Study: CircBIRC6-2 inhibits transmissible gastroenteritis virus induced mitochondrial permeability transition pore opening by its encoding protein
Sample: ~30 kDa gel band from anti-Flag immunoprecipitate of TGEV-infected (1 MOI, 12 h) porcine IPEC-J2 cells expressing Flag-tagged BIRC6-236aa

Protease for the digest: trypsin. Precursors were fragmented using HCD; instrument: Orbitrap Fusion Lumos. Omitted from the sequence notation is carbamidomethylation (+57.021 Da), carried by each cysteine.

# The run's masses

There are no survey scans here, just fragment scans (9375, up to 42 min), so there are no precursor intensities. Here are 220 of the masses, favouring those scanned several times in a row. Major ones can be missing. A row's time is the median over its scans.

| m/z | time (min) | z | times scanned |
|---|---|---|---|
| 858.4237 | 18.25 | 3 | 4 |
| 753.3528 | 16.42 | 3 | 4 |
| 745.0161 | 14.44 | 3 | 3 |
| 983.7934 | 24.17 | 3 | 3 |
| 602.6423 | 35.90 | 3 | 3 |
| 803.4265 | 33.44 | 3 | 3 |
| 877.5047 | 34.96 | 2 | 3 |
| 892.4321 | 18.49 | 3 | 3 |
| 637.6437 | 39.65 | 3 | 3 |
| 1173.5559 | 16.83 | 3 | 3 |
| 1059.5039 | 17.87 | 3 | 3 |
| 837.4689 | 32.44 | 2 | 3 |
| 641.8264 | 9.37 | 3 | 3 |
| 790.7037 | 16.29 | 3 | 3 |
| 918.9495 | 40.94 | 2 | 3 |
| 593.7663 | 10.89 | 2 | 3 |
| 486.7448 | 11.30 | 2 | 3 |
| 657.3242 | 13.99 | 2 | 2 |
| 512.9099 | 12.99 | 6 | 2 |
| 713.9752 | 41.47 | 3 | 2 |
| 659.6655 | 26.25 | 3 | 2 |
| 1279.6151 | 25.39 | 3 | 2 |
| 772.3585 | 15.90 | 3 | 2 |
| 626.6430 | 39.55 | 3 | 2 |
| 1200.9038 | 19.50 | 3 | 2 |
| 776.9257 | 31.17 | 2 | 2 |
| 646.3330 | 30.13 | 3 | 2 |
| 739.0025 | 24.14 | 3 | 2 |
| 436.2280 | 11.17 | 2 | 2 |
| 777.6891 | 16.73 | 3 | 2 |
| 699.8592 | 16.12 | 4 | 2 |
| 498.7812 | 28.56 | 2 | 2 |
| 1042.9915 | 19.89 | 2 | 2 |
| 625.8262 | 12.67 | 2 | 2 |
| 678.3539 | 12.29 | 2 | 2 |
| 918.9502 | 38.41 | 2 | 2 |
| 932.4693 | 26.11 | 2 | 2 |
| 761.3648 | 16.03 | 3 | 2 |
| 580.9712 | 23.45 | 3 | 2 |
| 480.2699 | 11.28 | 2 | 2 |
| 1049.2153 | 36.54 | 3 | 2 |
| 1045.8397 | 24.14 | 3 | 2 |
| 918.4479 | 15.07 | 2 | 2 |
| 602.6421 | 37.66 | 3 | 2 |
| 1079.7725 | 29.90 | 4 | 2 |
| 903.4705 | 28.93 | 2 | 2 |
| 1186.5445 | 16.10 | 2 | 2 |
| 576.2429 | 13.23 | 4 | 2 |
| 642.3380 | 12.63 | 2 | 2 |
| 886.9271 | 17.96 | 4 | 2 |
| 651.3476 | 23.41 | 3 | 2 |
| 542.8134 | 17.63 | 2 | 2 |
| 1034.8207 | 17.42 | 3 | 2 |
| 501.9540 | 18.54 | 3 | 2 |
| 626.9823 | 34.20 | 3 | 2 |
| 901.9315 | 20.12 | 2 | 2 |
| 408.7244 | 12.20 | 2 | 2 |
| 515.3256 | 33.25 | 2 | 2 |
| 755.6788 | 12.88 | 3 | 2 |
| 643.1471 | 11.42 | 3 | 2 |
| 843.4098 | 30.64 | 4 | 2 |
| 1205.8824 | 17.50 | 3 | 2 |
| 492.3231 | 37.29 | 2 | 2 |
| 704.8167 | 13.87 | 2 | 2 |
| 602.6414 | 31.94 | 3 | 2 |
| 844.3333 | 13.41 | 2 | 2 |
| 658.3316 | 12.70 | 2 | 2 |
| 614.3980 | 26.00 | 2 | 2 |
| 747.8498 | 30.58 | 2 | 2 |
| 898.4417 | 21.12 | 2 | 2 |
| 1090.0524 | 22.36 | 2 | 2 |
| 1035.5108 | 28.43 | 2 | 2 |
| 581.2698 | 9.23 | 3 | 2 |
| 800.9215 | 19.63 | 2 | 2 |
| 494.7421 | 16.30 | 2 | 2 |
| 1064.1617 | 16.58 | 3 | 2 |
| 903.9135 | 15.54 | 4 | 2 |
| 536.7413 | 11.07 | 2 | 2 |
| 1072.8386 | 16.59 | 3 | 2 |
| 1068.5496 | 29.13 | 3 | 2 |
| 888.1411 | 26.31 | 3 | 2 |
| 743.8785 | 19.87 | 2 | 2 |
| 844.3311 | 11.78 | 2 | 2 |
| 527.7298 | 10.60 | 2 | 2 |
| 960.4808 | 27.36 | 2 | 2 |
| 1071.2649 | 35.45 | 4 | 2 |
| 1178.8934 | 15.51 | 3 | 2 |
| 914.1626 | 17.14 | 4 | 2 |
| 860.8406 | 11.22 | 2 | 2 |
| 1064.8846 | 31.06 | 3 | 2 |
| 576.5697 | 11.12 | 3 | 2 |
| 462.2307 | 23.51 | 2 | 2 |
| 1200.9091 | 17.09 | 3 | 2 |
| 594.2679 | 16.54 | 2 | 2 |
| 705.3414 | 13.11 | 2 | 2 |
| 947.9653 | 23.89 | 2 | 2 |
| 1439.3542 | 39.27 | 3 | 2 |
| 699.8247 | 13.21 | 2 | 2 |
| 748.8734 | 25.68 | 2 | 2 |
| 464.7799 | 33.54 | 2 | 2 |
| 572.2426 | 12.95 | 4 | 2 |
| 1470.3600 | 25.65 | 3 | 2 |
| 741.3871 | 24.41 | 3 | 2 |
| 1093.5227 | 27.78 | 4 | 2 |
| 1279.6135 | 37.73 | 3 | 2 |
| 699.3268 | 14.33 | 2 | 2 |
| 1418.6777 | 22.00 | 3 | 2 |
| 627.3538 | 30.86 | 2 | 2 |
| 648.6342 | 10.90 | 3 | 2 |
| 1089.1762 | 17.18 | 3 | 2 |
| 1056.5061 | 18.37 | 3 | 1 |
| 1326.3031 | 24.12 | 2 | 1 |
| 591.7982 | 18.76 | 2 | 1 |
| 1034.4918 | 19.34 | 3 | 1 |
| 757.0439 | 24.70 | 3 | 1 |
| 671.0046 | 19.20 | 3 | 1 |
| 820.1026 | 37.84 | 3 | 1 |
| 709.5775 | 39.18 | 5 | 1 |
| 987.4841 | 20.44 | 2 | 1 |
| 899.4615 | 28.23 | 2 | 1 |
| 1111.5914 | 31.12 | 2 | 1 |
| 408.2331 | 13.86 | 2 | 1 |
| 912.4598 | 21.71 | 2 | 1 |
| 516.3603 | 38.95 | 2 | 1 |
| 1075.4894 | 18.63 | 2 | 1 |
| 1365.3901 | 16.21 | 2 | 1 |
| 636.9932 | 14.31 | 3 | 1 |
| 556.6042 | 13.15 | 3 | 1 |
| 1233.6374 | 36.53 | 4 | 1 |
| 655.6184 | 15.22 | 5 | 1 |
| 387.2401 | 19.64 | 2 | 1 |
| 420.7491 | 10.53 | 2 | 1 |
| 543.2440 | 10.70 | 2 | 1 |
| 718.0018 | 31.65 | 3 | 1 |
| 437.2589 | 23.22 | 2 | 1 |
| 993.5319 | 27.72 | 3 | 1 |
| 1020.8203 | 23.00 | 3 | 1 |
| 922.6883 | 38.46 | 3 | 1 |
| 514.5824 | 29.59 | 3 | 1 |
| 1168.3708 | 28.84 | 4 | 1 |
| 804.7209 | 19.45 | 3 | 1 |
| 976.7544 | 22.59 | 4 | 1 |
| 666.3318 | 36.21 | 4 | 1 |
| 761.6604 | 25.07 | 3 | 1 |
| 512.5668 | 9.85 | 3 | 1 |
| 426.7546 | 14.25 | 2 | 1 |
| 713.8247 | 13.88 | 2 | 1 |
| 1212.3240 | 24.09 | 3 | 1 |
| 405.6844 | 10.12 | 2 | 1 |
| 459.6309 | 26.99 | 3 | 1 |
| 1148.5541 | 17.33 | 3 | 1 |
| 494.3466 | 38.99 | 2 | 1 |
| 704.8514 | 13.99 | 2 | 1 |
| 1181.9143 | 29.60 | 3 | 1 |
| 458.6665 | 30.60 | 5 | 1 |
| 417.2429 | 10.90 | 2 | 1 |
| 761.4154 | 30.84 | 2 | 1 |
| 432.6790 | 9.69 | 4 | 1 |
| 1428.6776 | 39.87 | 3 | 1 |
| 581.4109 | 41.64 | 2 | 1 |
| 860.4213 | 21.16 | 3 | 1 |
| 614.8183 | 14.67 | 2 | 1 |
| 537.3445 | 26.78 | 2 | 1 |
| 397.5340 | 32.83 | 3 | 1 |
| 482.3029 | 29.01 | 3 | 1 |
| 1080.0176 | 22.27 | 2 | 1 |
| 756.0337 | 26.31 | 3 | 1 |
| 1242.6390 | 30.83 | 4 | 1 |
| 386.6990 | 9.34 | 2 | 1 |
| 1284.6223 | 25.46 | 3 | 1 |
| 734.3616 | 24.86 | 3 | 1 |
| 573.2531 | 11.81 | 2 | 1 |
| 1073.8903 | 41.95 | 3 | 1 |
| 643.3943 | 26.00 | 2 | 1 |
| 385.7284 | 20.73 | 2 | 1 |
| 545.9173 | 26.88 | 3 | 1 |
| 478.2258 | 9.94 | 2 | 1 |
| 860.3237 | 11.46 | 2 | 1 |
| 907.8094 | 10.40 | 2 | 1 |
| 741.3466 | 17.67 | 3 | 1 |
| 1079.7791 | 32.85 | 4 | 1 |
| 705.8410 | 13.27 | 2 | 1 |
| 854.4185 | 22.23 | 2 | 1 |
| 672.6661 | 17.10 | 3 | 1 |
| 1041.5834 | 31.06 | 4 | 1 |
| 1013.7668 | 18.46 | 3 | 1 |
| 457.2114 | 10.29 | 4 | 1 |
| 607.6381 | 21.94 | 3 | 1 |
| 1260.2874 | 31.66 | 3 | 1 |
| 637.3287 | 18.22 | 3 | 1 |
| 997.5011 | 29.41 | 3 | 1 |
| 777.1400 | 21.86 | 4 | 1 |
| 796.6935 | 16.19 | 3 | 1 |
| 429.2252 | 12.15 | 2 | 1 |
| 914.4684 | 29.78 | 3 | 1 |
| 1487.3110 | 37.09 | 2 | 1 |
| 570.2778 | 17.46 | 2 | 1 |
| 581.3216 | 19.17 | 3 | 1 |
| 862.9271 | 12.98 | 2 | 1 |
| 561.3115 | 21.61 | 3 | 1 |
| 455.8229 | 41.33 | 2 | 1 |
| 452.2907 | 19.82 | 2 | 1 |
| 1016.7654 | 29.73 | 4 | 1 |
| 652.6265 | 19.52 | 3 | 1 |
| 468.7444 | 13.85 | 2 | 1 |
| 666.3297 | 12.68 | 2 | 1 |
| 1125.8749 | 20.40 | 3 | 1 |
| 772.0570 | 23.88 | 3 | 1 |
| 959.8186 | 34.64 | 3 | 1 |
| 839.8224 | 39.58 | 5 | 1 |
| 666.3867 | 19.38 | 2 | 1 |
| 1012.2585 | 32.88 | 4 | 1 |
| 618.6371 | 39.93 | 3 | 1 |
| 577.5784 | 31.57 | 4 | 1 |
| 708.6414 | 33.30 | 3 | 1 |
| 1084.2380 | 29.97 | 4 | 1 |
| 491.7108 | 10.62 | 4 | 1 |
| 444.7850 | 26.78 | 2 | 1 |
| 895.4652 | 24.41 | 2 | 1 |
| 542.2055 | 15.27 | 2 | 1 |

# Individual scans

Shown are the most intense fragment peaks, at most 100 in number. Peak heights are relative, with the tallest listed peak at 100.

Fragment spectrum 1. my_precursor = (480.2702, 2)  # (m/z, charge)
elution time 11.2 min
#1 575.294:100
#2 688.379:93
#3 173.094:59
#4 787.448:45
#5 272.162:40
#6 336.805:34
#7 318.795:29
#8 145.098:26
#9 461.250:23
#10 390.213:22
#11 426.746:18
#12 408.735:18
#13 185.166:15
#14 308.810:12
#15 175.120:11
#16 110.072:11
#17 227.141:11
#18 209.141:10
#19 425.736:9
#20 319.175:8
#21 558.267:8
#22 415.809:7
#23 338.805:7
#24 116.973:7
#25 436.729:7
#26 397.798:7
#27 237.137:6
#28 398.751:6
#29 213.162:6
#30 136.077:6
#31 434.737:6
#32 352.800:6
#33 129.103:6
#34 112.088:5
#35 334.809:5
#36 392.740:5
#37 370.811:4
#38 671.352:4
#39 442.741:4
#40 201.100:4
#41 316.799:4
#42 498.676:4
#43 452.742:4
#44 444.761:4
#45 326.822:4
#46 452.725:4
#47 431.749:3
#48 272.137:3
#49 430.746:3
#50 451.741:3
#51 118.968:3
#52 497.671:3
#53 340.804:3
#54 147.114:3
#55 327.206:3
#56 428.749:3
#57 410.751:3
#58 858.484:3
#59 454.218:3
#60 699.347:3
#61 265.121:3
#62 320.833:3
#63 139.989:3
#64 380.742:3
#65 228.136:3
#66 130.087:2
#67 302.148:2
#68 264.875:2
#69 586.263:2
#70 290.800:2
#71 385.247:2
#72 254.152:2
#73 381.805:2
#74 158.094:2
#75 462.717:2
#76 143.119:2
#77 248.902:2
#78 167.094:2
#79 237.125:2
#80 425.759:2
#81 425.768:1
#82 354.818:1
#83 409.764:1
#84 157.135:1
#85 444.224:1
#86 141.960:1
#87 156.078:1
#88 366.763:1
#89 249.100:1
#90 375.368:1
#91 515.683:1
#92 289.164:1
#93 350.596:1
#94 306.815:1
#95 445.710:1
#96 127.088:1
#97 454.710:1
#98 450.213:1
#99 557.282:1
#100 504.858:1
Peptide: TAVINAASGR
How sure: very strong
Source protein: Maltose/maltodextrin-binding periplasmic protein (malE, P0AEX9, Escherichia coli)
Interpreted peaks:
175.12: y1
319.18: y3
390.21: y4
461.25: y5
575.29: y6
688.38: y7
787.45: y8
858.48: y9
173.09: b2
272.16: b3
385.25: b4
158.09: y1-NH3
302.15: y3-NH3
444.22: y5-NH3
557.28: y6-H2O
558.27: y6-NH3
671.35: y7-NH3
254.15: b3-H2O
145.10: a2
185.17: int(VI-CO)
213.16: int(VI)
228.14: int(IN)
327.21: int(VIN)
112.09: R-NH3 immonium

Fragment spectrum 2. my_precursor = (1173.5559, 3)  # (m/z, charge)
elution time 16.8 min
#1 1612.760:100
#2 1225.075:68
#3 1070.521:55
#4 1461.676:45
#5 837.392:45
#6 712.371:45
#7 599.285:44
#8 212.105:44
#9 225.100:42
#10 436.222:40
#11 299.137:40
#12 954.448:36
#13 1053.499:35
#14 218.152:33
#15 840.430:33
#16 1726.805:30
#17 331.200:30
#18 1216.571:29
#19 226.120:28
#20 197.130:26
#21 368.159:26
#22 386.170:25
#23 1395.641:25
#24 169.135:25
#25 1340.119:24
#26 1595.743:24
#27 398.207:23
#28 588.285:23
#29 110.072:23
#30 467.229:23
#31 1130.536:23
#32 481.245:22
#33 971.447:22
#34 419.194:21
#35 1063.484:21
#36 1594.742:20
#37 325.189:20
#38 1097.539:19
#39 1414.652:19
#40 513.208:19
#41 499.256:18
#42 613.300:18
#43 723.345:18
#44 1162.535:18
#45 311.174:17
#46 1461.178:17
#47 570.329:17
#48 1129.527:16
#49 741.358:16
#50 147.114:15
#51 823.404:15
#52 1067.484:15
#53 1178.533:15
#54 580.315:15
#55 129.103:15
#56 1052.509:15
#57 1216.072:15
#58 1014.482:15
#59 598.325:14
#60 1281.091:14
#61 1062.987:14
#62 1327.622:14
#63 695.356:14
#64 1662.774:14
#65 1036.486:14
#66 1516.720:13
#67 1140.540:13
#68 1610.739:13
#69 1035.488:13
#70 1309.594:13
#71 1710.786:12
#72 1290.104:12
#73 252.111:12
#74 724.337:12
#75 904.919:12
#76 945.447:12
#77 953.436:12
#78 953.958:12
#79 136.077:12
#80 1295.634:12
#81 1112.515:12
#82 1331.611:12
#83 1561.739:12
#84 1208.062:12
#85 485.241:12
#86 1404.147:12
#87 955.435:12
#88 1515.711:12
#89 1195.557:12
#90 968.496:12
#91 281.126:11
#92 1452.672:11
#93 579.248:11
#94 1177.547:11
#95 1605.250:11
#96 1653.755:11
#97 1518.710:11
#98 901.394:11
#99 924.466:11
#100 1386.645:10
Peptide: VPNSSLNQTEPQVSSSHNPTSTEEQQLYW[Dioxidation]AK
How sure: strong
Source protein: Dual E2 ubiquitin-conjugating enzyme/E3 ubiquitin-protein ligase BIRC6 (A0A4X1TAP8)
Interpreted peaks:
147.11: y1
218.15: y2
436.22: y3
599.29: y4
968.50: y7
1097.54: y8
1327.62: y10
1414.65: y11
1515.71: y12
1612.76: y13
1726.81: y14
1062.99: y18++
1112.52: y19++
1225.08: y21++
1461.18: y25++
1140.54: y30+++
197.13: b2
311.17: b3
398.21: b4
485.24: b5
598.33: b6
712.37: b7
840.43: b8
1070.52: b10
1295.63: b12
953.96: b18++
1340.12: b25++
1404.15: b26++
129.10: y1-H2O
419.19: y3-NH3
1594.74: y13-H2O
1595.74: y13-NH3
1216.07: y21-H2O++
1216.57: y21-NH3++
1281.09: y22-NH3++
1452.67: y25-NH3++
467.23: b5-H2O
580.32: b6-H2O
823.40: b8-NH3
1052.51: b10-H2O
1053.50: b10-NH3
945.45: b18-NH3++
1331.61: b25-NH3++
1395.64: b26-NH3++
169.14: a2
570.33: a6
212.11: int(PN)
225.10: int(SH)
226.12: int(PQ)
252.11: int(HN)
281.13: int(PNS-H2O)
299.14: int(PNS)
325.19: int(PQV)
368.16: int(EQQ-H2O)
386.17: int(EQQ)
499.26: int(EQQL)
613.30: int(PNSSLN)
110.07: H immonium
136.08: Y immonium
1063.48: y18++ iso1
1461.68: y25++ iso1
1516.72: y12 iso1

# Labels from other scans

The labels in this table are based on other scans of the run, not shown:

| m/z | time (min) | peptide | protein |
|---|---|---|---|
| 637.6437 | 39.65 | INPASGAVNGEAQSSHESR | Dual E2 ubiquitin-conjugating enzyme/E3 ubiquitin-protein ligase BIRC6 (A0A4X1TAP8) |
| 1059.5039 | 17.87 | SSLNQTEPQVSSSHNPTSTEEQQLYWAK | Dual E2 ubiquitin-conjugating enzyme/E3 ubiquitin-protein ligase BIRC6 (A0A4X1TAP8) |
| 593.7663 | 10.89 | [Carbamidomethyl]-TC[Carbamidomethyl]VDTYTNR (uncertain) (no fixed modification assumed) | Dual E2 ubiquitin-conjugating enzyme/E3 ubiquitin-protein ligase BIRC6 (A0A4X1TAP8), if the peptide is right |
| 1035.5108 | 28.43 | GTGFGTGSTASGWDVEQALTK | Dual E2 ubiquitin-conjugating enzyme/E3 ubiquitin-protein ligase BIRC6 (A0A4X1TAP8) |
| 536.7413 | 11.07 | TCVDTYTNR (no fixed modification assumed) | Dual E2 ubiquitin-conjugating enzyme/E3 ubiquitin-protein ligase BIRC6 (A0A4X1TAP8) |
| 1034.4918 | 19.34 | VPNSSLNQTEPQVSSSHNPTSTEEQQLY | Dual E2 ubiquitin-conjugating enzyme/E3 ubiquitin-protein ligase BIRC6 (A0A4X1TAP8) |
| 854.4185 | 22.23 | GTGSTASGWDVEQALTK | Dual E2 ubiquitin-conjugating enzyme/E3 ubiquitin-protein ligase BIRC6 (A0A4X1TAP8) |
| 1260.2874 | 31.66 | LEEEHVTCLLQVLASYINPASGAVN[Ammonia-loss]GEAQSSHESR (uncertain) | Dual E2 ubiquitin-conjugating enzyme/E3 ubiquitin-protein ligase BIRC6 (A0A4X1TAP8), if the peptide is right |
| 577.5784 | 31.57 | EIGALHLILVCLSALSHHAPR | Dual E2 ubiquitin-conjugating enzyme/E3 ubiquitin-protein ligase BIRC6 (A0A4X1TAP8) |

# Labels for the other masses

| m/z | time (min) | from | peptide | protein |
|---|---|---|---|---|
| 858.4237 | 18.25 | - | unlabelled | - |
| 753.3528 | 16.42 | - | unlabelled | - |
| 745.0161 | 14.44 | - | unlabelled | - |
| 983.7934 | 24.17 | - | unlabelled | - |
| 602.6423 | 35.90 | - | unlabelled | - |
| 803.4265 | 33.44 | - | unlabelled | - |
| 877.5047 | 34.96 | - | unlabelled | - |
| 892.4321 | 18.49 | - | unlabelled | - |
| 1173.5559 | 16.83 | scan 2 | VPNSSLNQTEPQVSSSHNPTSTEEQQLYW[Dioxidation]AK | Dual E2 ubiquitin-conjugating enzyme/E3 ubiquitin-protein ligase BIRC6 (A0A4X1TAP8) |
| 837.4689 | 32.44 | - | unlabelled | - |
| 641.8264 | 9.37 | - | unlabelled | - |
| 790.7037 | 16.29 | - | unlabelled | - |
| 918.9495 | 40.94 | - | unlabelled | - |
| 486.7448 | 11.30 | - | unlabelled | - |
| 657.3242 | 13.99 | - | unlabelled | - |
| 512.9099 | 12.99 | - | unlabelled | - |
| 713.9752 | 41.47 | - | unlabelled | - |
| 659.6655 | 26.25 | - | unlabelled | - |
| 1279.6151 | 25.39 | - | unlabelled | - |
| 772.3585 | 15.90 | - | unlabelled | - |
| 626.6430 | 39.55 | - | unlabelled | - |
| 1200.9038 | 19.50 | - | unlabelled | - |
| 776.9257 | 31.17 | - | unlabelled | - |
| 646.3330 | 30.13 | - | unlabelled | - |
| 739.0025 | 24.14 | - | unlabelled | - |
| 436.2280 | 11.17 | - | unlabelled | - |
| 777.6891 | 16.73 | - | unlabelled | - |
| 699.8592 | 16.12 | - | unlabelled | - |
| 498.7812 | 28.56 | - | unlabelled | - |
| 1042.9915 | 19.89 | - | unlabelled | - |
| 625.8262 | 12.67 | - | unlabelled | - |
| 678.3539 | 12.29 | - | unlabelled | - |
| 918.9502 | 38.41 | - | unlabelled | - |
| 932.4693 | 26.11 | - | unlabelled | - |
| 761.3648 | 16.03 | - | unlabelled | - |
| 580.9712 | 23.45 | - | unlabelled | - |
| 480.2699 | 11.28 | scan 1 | TAVINAASGR | malE |
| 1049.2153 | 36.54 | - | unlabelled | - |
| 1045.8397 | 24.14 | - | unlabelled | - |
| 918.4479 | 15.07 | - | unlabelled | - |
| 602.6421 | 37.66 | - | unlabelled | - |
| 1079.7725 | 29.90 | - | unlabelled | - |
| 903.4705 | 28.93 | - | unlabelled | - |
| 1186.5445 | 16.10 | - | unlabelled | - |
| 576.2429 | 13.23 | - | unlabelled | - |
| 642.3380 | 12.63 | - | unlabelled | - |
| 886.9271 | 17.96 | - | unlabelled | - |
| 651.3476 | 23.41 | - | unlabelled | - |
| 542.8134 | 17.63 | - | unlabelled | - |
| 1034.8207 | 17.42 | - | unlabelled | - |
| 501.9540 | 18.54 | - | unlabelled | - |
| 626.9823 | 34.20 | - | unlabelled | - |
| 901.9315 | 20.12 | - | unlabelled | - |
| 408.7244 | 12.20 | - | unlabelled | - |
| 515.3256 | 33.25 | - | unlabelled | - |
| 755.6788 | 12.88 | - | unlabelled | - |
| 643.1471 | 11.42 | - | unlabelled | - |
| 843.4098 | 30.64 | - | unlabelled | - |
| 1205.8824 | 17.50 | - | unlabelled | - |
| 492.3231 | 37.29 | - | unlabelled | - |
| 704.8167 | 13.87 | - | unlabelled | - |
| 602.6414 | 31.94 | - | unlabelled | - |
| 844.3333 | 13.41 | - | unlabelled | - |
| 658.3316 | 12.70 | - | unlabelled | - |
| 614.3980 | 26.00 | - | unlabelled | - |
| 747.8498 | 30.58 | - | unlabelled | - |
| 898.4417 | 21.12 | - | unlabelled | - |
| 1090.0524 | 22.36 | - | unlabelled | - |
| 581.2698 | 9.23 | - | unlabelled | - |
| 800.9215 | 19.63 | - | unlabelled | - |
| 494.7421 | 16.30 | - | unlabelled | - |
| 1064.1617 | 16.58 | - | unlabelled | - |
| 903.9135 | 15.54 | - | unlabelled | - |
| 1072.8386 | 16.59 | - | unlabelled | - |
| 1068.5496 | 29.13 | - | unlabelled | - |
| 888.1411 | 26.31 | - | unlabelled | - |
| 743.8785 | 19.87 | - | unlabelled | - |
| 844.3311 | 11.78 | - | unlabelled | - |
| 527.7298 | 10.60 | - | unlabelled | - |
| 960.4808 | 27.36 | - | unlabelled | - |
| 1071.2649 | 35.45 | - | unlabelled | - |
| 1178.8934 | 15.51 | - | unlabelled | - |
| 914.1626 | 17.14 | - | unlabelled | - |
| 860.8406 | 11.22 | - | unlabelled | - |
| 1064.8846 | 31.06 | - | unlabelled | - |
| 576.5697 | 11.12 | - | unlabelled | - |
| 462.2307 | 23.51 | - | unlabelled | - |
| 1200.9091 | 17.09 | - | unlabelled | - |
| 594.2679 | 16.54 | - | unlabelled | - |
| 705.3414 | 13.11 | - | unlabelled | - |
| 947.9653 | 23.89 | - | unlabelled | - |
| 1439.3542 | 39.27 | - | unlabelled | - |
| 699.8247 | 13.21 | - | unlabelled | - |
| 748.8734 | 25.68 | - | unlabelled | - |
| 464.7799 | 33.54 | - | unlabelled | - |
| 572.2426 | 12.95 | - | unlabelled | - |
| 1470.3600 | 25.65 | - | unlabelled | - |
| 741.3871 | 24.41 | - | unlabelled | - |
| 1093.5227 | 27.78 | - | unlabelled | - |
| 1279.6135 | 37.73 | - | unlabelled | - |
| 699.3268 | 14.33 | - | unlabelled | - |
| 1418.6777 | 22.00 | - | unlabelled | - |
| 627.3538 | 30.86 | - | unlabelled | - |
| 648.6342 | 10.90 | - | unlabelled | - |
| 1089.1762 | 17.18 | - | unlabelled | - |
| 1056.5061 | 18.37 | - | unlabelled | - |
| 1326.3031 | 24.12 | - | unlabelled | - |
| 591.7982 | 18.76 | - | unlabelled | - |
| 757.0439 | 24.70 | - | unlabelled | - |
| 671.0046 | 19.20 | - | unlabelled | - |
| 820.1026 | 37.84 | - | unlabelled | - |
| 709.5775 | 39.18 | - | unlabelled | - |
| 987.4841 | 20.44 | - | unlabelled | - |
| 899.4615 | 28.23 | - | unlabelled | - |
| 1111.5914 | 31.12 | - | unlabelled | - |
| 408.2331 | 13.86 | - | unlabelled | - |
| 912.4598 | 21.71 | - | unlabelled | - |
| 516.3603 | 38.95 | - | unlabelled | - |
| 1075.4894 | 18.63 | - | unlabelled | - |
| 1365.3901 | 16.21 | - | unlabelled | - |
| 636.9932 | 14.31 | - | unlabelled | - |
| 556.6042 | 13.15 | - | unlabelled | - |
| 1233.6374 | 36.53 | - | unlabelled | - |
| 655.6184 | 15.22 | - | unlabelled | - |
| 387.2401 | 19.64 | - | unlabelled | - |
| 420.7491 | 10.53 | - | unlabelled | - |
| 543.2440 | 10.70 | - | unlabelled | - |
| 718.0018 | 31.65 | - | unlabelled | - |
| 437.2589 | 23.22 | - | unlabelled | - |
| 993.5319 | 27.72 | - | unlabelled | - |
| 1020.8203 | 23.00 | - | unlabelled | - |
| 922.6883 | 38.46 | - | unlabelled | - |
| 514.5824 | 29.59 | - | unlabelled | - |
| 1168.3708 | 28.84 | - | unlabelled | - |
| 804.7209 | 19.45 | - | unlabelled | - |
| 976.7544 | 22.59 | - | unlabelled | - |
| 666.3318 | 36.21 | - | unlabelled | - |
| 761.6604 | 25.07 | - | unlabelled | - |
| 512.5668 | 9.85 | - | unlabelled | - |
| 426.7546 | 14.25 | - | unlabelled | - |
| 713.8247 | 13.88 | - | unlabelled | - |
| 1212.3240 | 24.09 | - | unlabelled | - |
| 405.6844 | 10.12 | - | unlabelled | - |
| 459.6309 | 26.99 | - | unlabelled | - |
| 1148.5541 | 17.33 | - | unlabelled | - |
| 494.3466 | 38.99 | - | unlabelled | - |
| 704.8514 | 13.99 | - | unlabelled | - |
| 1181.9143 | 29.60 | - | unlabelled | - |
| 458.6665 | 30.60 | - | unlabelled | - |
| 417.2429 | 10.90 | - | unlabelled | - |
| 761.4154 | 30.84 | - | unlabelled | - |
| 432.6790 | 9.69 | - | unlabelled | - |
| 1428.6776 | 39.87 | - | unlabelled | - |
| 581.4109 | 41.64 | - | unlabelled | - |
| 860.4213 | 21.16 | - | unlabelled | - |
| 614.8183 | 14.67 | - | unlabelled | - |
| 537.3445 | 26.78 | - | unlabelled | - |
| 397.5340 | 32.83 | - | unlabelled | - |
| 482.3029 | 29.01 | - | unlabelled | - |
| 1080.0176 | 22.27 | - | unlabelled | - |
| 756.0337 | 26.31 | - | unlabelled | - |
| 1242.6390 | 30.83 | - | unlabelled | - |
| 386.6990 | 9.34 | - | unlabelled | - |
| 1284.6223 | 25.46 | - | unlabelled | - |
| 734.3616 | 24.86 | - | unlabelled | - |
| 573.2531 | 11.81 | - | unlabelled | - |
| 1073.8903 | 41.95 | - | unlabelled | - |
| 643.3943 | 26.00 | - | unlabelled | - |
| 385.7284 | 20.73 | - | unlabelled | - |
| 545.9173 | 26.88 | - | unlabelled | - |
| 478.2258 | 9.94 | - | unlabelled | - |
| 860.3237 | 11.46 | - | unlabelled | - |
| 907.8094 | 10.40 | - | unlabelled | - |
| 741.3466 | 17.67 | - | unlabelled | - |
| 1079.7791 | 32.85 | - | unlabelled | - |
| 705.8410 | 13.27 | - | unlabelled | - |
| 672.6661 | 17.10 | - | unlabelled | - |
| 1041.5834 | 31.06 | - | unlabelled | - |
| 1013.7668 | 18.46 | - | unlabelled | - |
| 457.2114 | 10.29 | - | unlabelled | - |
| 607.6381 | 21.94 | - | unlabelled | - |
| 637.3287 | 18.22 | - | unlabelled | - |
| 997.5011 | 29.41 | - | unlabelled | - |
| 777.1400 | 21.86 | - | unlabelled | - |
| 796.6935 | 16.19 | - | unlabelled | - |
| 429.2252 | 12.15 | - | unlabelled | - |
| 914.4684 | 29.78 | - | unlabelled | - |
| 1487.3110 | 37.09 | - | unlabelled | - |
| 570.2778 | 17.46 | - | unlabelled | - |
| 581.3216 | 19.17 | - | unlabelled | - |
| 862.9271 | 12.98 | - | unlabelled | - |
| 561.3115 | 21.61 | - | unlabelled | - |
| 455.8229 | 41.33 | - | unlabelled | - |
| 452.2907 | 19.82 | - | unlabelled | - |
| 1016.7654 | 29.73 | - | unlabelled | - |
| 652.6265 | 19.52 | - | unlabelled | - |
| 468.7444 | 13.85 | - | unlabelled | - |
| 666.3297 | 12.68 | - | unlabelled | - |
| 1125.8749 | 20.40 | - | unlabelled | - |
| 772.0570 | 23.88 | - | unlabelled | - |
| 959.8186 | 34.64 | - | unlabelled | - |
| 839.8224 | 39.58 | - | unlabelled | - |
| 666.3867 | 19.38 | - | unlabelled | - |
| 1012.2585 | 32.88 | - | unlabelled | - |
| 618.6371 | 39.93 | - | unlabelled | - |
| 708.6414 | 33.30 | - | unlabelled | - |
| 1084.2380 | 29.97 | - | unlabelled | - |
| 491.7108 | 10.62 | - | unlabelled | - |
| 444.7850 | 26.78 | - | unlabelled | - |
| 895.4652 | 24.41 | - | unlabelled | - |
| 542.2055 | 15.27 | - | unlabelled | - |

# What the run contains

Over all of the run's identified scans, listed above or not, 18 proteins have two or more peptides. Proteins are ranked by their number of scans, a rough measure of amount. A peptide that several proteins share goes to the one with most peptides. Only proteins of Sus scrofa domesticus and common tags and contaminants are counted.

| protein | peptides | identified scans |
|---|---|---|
| Dual E2 ubiquitin-conjugating enzyme/E3 ubiquitin-protein ligase BIRC6 (A0A4X1TAP8) | 103 | 416 |
| Keratin, type I cytoskeletal 10 (KRT10, P13645, Homo sapiens), a common contaminant | 28 | 43 |
| Keratin, type II cytoskeletal 1 (KRT1, P04264, Homo sapiens), a common contaminant | 29 | 42 |
| Keratin, type II cytoskeletal 2 epidermal (KRT2, P35908, Homo sapiens), a common contaminant | 27 | 30 |
| Keratin, type I cytoskeletal 9 (KRT9, P35527, Homo sapiens), a common contaminant | 18 | 21 |
| Albumin (ALB, P02769, Bos taurus), a common contaminant | 10 | 10 |
| Trypsin (P00761) | 8 | 10 |
| Maltose/maltodextrin-binding periplasmic protein (malE, P0AEX9, Escherichia coli) | 9 | 9 |
| Beta-lactoglobulin (LGB, P02754, Bos taurus), a common contaminant | 7 | 7 |
| Alpha-S2-casein (CSN1S2, P02663, Bos taurus), a common contaminant | 6 | 7 |
| Kappa-casein (CSN3, P02668, Bos taurus), a common contaminant | 4 | 5 |
| Alpha-S1-casein (CSN1S1, P02662, Bos taurus), a common contaminant | 4 | 5 |
| Keratin, type II cytoskeletal 5 (KRT5, P13647, Homo sapiens), a common contaminant | 3 | 3 |
| Keratin, type I cytoskeletal 14 (KRT14, P02533, Homo sapiens), a common contaminant | 3 | 3 |
| Hornerin (HRNR, Q86YZ3, Homo sapiens), a common contaminant | 3 | 3 |
| Elongation factor Tu (A0A4X1UAP2) | 3 | 3 |
| Glyceraldehyde-3-phosphate dehydrogenase (A0A8D1W7N8) | 3 | 3 |
| Glyceraldehyde-3-phosphate dehydrogenase (A0A8D1AXC0) | 2 | 2 |